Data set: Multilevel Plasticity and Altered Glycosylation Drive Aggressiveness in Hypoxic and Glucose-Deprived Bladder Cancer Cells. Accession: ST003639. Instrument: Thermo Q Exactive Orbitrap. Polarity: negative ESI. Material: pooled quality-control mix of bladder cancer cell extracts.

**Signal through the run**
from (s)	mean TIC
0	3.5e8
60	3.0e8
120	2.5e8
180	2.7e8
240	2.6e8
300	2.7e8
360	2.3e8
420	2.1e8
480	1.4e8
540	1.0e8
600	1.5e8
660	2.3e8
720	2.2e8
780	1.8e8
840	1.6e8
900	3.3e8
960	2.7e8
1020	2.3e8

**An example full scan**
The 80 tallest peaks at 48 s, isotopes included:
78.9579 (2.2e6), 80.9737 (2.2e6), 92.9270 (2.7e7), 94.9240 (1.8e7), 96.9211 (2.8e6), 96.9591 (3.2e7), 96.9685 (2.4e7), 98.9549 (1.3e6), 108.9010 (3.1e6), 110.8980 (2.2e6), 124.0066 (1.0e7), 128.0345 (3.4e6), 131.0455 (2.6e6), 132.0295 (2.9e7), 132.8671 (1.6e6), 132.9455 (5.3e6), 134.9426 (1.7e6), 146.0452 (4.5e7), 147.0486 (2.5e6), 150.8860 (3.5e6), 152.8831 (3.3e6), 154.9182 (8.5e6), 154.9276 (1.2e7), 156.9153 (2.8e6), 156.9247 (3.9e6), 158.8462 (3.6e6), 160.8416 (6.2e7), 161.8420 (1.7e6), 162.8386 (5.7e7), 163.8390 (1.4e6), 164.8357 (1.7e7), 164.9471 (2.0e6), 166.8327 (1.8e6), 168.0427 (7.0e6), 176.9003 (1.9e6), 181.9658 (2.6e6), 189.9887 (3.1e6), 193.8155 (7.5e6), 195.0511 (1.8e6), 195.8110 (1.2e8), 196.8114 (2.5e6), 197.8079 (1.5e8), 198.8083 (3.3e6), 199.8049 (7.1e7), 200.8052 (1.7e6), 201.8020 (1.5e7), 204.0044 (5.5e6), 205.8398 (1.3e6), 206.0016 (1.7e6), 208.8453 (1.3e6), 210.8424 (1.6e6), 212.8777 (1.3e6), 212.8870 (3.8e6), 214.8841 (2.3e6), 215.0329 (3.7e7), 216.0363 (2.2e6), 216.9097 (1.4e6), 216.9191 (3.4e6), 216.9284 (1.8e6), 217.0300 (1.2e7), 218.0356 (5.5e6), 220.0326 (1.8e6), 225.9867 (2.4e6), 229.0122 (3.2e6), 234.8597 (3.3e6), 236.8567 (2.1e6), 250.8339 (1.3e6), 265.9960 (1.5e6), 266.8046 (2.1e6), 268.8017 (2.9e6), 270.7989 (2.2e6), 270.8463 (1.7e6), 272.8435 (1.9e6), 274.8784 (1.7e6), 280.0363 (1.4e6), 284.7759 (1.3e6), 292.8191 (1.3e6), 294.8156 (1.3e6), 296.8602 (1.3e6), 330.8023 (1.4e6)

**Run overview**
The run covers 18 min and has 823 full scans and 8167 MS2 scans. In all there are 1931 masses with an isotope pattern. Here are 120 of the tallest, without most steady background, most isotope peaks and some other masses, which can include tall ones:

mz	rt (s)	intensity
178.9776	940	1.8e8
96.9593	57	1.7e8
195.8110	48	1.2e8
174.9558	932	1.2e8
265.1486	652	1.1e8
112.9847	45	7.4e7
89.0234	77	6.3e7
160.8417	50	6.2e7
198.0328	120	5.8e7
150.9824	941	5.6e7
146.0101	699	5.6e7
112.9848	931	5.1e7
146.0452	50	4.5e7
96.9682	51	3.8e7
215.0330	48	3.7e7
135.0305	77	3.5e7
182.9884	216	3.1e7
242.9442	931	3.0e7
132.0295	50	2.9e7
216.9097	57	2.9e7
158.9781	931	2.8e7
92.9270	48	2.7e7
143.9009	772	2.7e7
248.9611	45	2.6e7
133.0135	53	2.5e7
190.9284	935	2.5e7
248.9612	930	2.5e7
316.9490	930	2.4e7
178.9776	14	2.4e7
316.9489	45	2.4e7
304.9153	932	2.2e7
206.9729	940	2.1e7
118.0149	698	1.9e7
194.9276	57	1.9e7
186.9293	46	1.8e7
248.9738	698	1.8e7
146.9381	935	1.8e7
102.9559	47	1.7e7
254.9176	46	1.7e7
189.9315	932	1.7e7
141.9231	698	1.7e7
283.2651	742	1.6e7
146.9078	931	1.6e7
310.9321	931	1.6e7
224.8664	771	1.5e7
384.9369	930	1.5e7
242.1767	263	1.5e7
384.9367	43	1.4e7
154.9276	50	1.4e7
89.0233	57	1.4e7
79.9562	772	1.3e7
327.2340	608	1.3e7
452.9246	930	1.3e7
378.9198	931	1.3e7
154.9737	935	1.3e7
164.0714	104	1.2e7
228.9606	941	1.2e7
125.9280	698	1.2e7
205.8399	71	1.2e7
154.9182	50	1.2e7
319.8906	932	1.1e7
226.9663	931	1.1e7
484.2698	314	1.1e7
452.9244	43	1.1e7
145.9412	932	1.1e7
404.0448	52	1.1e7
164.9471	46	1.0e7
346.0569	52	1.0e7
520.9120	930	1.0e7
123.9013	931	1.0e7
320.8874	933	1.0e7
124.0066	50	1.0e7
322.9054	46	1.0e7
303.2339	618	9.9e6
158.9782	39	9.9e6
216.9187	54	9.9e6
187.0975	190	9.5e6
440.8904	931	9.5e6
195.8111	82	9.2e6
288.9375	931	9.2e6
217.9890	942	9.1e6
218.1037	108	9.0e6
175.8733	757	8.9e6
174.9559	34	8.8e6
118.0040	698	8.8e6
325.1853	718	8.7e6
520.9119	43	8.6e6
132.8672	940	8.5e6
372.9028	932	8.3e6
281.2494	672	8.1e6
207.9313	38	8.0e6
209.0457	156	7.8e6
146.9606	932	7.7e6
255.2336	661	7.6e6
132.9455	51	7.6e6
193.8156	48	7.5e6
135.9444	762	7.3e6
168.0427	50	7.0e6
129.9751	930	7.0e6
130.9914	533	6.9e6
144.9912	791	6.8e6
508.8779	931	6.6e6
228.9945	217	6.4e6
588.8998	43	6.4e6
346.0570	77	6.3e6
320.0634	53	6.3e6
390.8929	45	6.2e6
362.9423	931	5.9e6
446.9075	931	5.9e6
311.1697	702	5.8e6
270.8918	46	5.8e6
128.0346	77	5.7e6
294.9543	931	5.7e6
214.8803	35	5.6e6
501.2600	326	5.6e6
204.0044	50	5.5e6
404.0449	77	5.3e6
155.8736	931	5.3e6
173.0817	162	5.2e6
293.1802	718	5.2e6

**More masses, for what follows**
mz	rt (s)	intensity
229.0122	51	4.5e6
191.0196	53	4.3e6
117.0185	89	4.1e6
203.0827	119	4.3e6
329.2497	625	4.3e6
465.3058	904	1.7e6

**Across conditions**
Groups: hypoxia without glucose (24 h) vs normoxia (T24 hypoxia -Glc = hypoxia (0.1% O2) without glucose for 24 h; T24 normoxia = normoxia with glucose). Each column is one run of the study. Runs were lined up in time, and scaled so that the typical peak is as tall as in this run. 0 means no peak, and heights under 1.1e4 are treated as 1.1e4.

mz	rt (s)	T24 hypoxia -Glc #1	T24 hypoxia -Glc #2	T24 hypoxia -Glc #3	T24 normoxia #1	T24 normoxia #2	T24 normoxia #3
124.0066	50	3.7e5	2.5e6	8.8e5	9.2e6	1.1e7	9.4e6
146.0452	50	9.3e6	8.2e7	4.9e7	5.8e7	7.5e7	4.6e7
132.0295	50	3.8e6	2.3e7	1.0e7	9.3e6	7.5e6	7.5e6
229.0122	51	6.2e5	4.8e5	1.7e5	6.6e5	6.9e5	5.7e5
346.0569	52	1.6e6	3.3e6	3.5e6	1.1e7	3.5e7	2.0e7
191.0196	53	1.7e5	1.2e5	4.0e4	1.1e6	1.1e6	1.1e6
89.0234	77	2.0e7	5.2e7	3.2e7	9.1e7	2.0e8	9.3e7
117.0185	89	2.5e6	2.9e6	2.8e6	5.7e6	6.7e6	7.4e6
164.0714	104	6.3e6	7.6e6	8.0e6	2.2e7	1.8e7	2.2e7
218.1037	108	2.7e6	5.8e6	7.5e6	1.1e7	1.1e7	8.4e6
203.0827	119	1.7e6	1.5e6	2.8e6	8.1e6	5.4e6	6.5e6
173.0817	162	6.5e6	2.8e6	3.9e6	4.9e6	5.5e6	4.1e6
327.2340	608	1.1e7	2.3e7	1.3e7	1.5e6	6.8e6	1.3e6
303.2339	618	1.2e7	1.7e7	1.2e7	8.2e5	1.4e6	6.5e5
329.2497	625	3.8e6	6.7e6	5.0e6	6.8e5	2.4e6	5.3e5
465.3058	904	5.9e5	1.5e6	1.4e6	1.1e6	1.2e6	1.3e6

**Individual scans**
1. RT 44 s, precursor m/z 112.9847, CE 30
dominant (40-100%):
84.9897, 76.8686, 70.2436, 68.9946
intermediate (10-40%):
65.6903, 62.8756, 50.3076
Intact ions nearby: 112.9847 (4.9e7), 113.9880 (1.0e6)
Likely Trifluoroacetic acid, O=C(O)C(F)(F)F (C2HF3O2, [M-H]-). Some main peaks are unassigned, so the spectrum may be mixed.

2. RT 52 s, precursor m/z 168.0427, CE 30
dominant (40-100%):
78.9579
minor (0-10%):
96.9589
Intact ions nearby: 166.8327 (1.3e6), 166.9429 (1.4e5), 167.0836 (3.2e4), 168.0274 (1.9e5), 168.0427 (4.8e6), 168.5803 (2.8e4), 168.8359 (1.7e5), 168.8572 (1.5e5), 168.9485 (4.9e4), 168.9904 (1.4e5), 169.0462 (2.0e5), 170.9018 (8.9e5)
Tentatively Demanyl phosphate, CN(C)CCOP(=O)(O)O (C4H12NO4P, [M-H]-). Confidence 0.61. Class: Organic phosphoric acids and derivatives. A better scan would help confirm this.
Annotated peaks: 78.9579 O3P- (C4H11NO lost)
Possible structures for C4H12NO4P [M-H]- (probability): Demanyl phosphate, CN(C)CCOP(=O)(O)O 61% | not listed 39%

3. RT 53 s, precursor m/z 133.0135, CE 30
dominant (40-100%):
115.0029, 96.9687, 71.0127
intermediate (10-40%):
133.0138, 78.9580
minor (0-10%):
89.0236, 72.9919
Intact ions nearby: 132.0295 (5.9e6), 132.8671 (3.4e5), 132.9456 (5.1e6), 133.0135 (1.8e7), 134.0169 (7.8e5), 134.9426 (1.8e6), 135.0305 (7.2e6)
Likely Malic acid, O=C(O)CC(O)C(=O)O (C4H6O5, [M-H]-). Confidence 0.87.
Annotated peaks: 133.0138 C4H5O5- (precursor) | 115.0029 C4H3O4- (H2O lost) | 72.9919 C2HO3- (C2H4O2 lost) | 71.0127 C3H3O2- (CH2O3 lost)
Possible structures for C4H6O5 [M-H]- (probability): Malic acid, O=C(O)CC(O)C(=O)O 87% | not listed 13%

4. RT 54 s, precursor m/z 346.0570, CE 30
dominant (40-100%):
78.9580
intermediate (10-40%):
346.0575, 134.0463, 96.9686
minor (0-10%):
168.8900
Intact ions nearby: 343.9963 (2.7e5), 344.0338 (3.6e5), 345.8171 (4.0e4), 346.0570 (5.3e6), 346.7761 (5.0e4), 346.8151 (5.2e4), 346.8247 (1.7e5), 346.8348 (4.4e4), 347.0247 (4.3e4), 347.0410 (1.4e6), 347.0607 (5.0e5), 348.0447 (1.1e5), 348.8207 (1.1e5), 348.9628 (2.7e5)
Likely adenosine 5'-monophosphate, Nc1ncnc2c1ncn2C1OC(COP(=O)(O)O)C(O)C1O (C10H14N5O7P, [M-H]-). Confidence 0.85. Class: Purine nucleotides.
Annotated peaks: 346.0575 C10H13N5O7P- (precursor) | 134.0463 C5H4N5- deprotonated adenine | 96.9686 H2O4P- dihydrogen phosphate | 78.9580 O3P- metaphosphate
Possible structures for C10H14N5O7P [M-H]- (probability): adenosine 5'-monophosphate, Nc1ncnc2c1ncn2C1OC(COP(=O)(O)O)C(O)C1O 85% | not listed 15%

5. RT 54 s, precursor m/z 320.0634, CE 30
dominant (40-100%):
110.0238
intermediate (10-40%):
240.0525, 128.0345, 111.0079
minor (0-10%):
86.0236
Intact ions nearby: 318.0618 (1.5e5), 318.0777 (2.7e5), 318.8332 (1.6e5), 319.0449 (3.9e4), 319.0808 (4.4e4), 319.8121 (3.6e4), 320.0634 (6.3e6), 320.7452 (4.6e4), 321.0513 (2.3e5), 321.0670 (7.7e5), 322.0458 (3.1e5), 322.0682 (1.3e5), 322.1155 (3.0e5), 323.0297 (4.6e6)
Likely formula C11H15NO10 ([M-H]-, ion C11H14NO10-). Confidence 1.00. Class: Carboxylic acids and derivatives.
Annotated peaks: 128.0345 C5H6NO3- | 111.0079 C5H3O3- | 110.0238 C5H4NO2- | 86.0236 C3H4NO2-
Possible structures for C11H15NO10 [M-H]- (probability): O=C(O)CCC(NC(=O)CC(O)(CC(=O)O)C(=O)O)C(=O)O 47% | O=C(O)CCC(NC(=O)C(O)(CC(=O)O)CC(=O)O)C(=O)O 30% | not listed 23%

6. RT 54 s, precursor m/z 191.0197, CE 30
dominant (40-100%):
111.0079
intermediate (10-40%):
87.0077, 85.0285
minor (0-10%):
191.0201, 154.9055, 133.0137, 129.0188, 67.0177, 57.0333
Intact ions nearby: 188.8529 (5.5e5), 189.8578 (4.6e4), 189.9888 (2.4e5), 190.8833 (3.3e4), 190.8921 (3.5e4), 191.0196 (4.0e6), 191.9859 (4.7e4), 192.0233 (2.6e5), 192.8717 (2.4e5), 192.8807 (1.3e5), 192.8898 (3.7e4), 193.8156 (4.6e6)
[M-H]- of Citric acid (C6H8O7); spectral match. O=C(O)CC(O)(CC(=O)O)C(=O)O. (Organic acids and derivatives / Carboxylic acids and derivatives).
Annotated peaks: 191.0201 C6H7O7- (precursor) | 129.0188 C5H5O4- (CH2O3 lost) | 111.0079 C5H3O3- (CH4O4 lost) | 87.0077 C3H3O3- | 85.0285 C4H5O2- | 57.0333 C3H5O-

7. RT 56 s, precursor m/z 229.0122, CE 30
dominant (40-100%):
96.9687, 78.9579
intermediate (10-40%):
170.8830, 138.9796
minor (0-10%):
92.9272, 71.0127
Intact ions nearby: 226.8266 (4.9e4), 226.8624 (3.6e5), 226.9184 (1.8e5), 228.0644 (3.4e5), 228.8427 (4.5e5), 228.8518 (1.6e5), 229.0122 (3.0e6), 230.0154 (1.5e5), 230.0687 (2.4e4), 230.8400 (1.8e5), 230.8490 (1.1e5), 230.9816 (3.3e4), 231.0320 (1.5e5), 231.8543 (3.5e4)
Tentatively Ribose-5-phosphate, O=CC(O)C(O)C(O)COP(=O)(O)O (C5H11O8P, [M-H]-). Confidence 0.59.
Annotated peaks: 138.9796 C2H4O5P- (C3H6O3 lost) | 96.9687 H2O4P- | 78.9579 O3P-
Possible structures for C5H11O8P [M-H]- (probability): Ribose-5-phosphate, O=CC(O)C(O)C(O)COP(=O)(O)O 59% | Ribose 5-phosphate, O=P(O)(O)OCC1OC(O)C(O)C1O 8% | not listed 33%

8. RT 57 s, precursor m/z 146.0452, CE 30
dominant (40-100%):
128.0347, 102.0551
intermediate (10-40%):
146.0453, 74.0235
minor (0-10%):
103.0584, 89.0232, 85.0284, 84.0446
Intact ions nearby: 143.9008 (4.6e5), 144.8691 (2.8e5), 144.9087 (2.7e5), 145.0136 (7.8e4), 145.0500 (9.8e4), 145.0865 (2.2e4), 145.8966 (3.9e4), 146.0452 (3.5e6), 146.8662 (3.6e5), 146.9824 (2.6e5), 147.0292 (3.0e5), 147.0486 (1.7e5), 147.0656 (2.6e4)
Best structure, with high confidence: glutamic acid, NC(CCC(=O)O)C(=O)O (C5H9NO4, [M-H]-). Confidence 0.94. Class: Carboxylic acids and derivatives.
Annotated peaks: 146.0453 C5H8NO4- (precursor) | 128.0347 C5H6NO3- (H2O lost) | 102.0551 C4H8NO2- (CO2 lost) | 89.0232 C3H5O3- (C2H3NO lost) | 74.0235 C2H4NO2- glycinate
Possible structures for C5H9NO4 [M-H]- (probability): glutamic acid, NC(CCC(=O)O)C(=O)O 94% | not listed 6%

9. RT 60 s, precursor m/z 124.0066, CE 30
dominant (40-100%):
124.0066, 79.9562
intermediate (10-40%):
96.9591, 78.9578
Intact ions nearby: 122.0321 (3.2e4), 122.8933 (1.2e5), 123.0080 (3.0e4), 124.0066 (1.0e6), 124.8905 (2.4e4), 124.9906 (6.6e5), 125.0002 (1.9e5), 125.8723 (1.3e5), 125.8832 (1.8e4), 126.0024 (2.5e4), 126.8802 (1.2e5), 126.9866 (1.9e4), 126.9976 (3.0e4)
Best structure, with high confidence: Taurine, NCCS(=O)(=O)O (C2H7NO3S, [M-H]-). Confidence 0.92.
Possible structures for C2H7NO3S [M-H]- (probability): Taurine, NCCS(=O)(=O)O 92% | not listed 8%

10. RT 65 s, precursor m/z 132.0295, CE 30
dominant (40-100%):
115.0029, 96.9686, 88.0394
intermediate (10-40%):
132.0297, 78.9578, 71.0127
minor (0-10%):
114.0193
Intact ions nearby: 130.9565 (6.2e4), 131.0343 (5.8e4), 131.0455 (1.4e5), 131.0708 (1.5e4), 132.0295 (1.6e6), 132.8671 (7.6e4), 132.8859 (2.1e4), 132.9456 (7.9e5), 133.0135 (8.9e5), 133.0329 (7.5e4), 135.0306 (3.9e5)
Tentatively Aspartic acid, NC(CC(=O)O)C(=O)O (C4H7NO4, [M-H]-). Confidence 0.66. Class: Carboxylic acids and derivatives.
Annotated peaks: 132.0297 C4H6NO4- (precursor) | 115.0029 C4H3O4- (NH3 lost) | 88.0394 C3H6NO2- (CO2 lost) | 71.0127 C3H3O2- (CH3NO2 lost)
Possible structures for C4H7NO4 [M-H]- (probability): Aspartic acid, NC(CC(=O)O)C(=O)O 66% | not listed 34%

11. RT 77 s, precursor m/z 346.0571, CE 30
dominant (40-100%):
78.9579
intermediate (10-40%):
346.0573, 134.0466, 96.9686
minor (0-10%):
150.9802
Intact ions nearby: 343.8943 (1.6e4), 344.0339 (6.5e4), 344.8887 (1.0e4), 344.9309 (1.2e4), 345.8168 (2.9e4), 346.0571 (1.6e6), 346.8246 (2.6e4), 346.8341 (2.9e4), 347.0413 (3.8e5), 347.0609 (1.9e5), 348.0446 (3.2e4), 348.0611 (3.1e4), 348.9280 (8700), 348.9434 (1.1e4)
adenosine 5'-monophosphate, C10H14N5O7P, [M-H]-, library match (level 2). SMILES Nc1ncnc2c1ncn2C1OC(COP(=O)(O)O)C(O)C1O Alternative with the same formula: 3'-AMP (Nc1ncnc2c1ncn2C1OC(CO)C(OP(=O)(O)O)C1O). (Nucleosides, nucleotides, and analogues / Purine nucleotides).
Annotated peaks: 346.0573 C10H13N5O7P- (precursor) | 134.0466 C5H4N5- | 96.9686 H2O4P- | 78.9579 O3P-

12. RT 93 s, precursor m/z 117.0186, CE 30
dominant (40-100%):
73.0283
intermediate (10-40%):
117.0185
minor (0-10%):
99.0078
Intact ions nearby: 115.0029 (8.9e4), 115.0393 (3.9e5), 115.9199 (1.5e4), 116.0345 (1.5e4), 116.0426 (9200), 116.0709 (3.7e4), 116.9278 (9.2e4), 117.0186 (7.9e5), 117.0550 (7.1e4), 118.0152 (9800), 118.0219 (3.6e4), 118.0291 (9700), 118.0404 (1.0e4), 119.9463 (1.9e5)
Likely Succinic acid, O=C(O)CCC(=O)O (C4H6O4, [M-H]-). Confidence 0.72.
Annotated peaks: 117.0185 C4H5O4- (precursor) | 99.0078 C4H3O3- (H2O lost) | 73.0283 C3H5O2- (CO2 lost)
Possible structures for C4H6O4 [M-H]- (probability): Succinic acid, O=C(O)CCC(=O)O 72% | not listed 28%

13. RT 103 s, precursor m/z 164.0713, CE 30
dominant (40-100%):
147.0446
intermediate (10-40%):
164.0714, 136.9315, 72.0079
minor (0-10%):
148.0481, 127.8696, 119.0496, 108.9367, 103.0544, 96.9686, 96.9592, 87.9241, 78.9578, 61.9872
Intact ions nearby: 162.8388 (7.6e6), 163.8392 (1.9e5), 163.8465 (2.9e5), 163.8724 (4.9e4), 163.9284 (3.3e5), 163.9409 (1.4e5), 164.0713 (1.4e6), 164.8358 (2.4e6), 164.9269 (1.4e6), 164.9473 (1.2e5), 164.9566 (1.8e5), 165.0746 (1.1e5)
Phenylalanine, C9H11NO2, [M-H]-, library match (level 2). SMILES NC(Cc1ccccc1)C(=O)O. (Organic acids and derivatives / Carboxylic acids and derivatives).
Annotated peaks: 164.0714 C9H10NO2- (precursor) | 147.0446 C9H7O2- (NH3 lost) | 72.0079 C2H2NO2- (C7H8 lost)

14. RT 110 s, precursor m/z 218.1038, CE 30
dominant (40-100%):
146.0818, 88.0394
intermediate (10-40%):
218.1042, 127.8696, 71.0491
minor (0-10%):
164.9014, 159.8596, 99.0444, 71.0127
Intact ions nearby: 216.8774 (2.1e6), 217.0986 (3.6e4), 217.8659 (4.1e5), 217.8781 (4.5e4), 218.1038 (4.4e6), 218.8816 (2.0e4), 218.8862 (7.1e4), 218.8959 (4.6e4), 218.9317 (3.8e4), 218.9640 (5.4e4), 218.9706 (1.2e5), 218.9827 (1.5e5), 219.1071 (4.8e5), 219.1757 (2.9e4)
pantothenic acid, C9H17NO5, [M-H]-, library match (level 2). SMILES C(=O)(NCCC(=O)O)C(O)C(C)(C)CO. Class: Organic oxygen compounds / Organooxygen compounds.
Annotated peaks: 218.1042 C9H16NO5- (precursor) | 146.0818 C6H12NO3- from *NC(=O)C(O)C(C)(C)CO | 99.0444 C5H7O2- | 88.0394 C3H6NO2- | 71.0491 C4H7O- from *C(C)(C)CO | 71.0127 C3H3O2-

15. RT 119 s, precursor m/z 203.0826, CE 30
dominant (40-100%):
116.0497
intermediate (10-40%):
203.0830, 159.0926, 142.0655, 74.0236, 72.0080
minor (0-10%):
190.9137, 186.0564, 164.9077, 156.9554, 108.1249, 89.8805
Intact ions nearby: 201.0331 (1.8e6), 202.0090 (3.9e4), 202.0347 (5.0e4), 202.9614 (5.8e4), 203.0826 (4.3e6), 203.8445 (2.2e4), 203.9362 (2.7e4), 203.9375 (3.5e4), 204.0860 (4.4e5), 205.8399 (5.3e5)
[M-H]-, C11H12N2O2, NC(Cc1c[nH]c2ccccc12)C(=O)O, Tryptophan [level 2]. (Organoheterocyclic compounds / Indoles and derivatives).
Annotated peaks: 203.0830 C11H11N2O2- (precursor) | 159.0926 C10H11N2- (CO2 lost) | 142.0655 C10H8N- (CH3NO2 lost) | 116.0497 C8H6N- from *c1c[nH]c2ccccc12 | 74.0236 C2H4NO2- glycinate | 72.0080 C2H2NO2-

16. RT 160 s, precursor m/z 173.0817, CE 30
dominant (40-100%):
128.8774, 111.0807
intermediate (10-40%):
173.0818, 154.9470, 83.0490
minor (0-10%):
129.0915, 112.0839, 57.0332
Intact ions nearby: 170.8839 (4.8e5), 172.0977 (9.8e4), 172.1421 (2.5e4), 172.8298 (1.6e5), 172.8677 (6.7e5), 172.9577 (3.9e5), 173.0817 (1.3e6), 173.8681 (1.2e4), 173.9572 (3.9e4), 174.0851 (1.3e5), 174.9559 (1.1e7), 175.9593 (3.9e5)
Neutral formula C8H14O4 ([M-H]-); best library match Suberic acid, SMILES O=C(O)CCCCCCC(=O)O. Class: Lipids and lipid-like molecules > Fatty Acyls.
Annotated peaks: 173.0818 C8H13O4- (precursor) | 129.0915 C7H13O2- (CO2 lost) | 111.0807 C7H11O- (CH2O3 lost) | 83.0490 C5H7O- (C3H6O3 lost) | 57.0332 C3H5O-

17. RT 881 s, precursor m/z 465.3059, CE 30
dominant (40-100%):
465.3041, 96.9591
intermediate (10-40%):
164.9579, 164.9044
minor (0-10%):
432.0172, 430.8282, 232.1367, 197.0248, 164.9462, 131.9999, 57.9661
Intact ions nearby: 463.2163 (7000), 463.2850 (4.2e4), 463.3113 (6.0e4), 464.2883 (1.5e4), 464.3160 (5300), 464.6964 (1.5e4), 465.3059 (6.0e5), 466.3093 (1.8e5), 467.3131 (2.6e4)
[M-H]- of C27H46O4S; a weak lead is cholesterol sulfate, CC(C)CCCC(C)C1CCC2C3CC=C4CC(OS(=O)(=O)O)CCC4(C)C3CCC12C or something close to it. Confidence 0.64. Class: Steroids and steroid derivatives. A better scan would help confirm this.
Annotated peaks: 465.3041 C27H45O4S- (precursor) | 96.9591 HO4S-
Possible structures for C27H46O4S [M-H]- (probability): cholesterol sulfate, CC(C)CCCC(C)C1CCC2C3CC=C4CC(OS(=O)(=O)O)CCC4(C)C3CCC12C 31% | CC(CCC(C)(C)C)C1CCC2C3CC=C4CC(OS(=O)(=O)O)CCC4(C)C3CCC12C 7% | not listed 62%

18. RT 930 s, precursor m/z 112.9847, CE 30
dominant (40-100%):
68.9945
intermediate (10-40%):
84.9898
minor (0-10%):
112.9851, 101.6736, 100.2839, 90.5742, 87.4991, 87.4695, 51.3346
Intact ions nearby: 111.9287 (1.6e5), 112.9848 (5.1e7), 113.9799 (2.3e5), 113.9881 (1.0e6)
Likely Trifluoroacetic acid, O=C(O)C(F)(F)F (C2HF3O2, [M-H]-). Confidence 0.81.
Annotated peaks: 112.9851 C2F3O2- (precursor) | 84.9898 CF3O- (CO lost) | 68.9945 CF3- (CO2 lost)
Possible structures for C2HF3O2 [M-H]- (probability): Trifluoroacetic acid, O=C(O)C(F)(F)F 81% | not listed 19%

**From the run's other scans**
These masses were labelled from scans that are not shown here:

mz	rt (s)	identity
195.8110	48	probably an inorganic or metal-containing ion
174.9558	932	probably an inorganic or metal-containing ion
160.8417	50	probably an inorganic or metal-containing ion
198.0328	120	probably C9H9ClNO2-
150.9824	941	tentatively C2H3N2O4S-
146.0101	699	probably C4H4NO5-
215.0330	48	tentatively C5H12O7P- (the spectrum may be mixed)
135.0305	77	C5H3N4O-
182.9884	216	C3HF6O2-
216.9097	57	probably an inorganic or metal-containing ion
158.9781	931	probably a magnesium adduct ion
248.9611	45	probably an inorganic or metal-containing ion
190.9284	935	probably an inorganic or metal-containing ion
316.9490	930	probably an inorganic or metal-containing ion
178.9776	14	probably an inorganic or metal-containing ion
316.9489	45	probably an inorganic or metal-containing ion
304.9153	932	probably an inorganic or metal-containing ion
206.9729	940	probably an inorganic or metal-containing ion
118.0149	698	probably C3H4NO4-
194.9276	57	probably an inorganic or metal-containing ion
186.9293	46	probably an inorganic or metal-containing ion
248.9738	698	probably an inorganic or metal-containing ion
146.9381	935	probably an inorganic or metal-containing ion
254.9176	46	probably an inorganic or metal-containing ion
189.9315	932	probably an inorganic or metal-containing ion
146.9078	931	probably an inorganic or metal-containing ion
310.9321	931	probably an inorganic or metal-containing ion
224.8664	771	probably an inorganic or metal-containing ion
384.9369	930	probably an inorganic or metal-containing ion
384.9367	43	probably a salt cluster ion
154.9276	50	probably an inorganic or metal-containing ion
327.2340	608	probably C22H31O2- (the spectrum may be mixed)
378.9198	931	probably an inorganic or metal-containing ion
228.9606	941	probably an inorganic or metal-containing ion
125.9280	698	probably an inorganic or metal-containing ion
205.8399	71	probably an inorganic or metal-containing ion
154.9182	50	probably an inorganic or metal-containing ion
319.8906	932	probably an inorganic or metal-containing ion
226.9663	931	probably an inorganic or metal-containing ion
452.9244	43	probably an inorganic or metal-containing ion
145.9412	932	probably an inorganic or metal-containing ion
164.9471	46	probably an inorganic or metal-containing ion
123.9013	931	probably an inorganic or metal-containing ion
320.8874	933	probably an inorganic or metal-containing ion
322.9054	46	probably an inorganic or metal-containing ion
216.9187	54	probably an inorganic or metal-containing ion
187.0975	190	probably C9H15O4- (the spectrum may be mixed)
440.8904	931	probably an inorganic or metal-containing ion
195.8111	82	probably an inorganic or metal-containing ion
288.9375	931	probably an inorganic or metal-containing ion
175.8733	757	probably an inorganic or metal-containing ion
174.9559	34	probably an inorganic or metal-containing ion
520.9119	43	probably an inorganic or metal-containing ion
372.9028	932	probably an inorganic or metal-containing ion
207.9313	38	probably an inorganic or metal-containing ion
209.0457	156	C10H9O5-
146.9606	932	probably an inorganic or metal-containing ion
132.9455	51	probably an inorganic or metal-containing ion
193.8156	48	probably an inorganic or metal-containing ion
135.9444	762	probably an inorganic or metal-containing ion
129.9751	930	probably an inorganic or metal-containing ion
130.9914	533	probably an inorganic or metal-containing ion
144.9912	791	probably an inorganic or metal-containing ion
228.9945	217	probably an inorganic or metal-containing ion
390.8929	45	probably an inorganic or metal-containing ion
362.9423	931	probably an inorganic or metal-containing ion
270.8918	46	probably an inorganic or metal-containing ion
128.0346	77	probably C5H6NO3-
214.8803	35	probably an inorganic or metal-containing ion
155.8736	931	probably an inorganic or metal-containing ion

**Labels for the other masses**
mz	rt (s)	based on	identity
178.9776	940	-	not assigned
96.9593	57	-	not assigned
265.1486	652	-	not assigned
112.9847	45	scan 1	likely Trifluoroacetic acid, C2HF3O2 [M-H]- (the spectrum may be mixed), usually a lab contaminant
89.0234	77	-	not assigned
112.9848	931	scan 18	likely Trifluoroacetic acid, C2HF3O2 [M-H]-, usually a lab contaminant
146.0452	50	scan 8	glutamic acid, C5H9NO4 [M-H]-
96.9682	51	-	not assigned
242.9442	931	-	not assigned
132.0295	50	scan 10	tentatively Aspartic acid, C4H7NO4 [M-H]-
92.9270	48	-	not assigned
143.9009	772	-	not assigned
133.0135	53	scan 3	likely Malic acid, C4H6O5 [M-H]-
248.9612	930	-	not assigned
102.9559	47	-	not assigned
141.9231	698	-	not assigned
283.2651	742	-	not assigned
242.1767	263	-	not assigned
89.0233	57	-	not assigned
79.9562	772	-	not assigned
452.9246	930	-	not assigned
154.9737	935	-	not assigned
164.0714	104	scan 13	putatively Phenylalanine, C9H11NO2 [M-H]-
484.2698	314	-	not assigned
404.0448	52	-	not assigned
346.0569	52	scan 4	likely adenosine 5'-monophosphate, C10H14N5O7P [M-H]-
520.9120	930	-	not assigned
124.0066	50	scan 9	Taurine, C2H7NO3S [M-H]-
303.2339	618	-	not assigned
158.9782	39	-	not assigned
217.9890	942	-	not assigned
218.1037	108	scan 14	putatively pantothenic acid, C9H17NO5 [M-H]-
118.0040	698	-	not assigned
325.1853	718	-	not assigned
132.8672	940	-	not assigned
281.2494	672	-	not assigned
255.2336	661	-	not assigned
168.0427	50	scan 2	tentatively Demanyl phosphate, C4H12NO4P [M-H]-
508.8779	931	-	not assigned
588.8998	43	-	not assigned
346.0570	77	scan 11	putatively adenosine 5'-monophosphate or an isomer, C10H14N5O7P [M-H]-
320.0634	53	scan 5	probably C11H15NO10 [M-H]-
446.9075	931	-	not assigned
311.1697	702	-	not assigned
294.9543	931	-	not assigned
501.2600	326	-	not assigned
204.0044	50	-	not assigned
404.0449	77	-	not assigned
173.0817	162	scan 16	putatively Suberic acid, C8H14O4 [M-H]-
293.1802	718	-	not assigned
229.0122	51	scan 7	tentatively Ribose-5-phosphate, C5H11O8P [M-H]-
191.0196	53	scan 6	putatively Citric acid, C6H8O7 [M-H]-
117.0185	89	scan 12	likely Succinic acid, C4H6O4 [M-H]-
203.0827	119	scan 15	putatively Tryptophan, C11H12N2O2 [M-H]-
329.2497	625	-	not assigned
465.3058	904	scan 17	tentatively cholesterol sulfate or an isomer, C27H46O4S [M-H]-

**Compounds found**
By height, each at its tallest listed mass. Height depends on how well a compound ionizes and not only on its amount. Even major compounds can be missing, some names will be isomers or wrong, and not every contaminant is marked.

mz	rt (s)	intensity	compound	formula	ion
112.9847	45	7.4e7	likely Trifluoroacetic acid (the spectrum may be mixed), usually a lab contaminant	C2HF3O2	[M-H]-
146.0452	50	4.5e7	glutamic acid	C5H9NO4	[M-H]-
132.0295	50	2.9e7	tentatively Aspartic acid	C4H7NO4	[M-H]-
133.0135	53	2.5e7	likely Malic acid	C4H6O5	[M-H]-
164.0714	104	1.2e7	putatively Phenylalanine	C9H11NO2	[M-H]-
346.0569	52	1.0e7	likely adenosine 5'-monophosphate	C10H14N5O7P	[M-H]-
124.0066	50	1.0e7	Taurine	C2H7NO3S	[M-H]-
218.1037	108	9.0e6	putatively pantothenic acid	C9H17NO5	[M-H]-
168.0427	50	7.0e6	tentatively Demanyl phosphate	C4H12NO4P	[M-H]-
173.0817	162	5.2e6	putatively Suberic acid	C8H14O4	[M-H]-
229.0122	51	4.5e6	tentatively Ribose-5-phosphate	C5H11O8P	[M-H]-
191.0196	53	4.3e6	putatively Citric acid	C6H8O7	[M-H]-
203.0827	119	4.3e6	putatively Tryptophan	C11H12N2O2	[M-H]-
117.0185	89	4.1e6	likely Succinic acid	C4H6O4	[M-H]-
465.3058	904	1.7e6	tentatively cholesterol sulfate or an isomer	C27H46O4S	[M-H]-

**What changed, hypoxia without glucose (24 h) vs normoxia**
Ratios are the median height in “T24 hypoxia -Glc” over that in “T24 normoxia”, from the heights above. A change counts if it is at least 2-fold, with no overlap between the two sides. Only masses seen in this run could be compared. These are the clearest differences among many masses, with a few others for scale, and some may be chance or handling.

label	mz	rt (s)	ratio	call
not assigned	303.2339	618	15	more in T24 hypoxia -Glc
probably C22H31O2- (the spectrum may be mixed)	327.2340	608	8.7	more in T24 hypoxia -Glc
not assigned	329.2497	625	7.4	more in T24 hypoxia -Glc
tentatively Aspartic acid, C4H7NO4 [M-H]-	132.0295	50	1.3	not clearly different
tentatively cholesterol sulfate or an isomer, C27H46O4S [M-H]-	465.3058	904	1.2	not clearly different
glutamic acid, C5H9NO4 [M-H]-	146.0452	50	0.84	not clearly different
putatively Suberic acid, C8H14O4 [M-H]-	173.0817	162	0.8	not clearly different
tentatively Ribose-5-phosphate, C5H11O8P [M-H]-	229.0122	51	0.73	not clearly different
putatively pantothenic acid, C9H17NO5 [M-H]-	218.1037	108	0.53	not clearly different
likely Succinic acid, C4H6O4 [M-H]-	117.0185	89	0.42	less in T24 hypoxia -Glc
putatively Phenylalanine, C9H11NO2 [M-H]-	164.0714	104	0.35	less in T24 hypoxia -Glc
not assigned	89.0234	77	0.34	less in T24 hypoxia -Glc
putatively Tryptophan, C11H12N2O2 [M-H]-	203.0827	119	0.26	less in T24 hypoxia -Glc
likely adenosine 5'-monophosphate, C10H14N5O7P [M-H]-	346.0569	52	0.17	less in T24 hypoxia -Glc
putatively Citric acid, C6H8O7 [M-H]-	191.0196	53	0.11	less in T24 hypoxia -Glc
Taurine, C2H7NO3S [M-H]-	124.0066	50	0.094	less in T24 hypoxia -Glc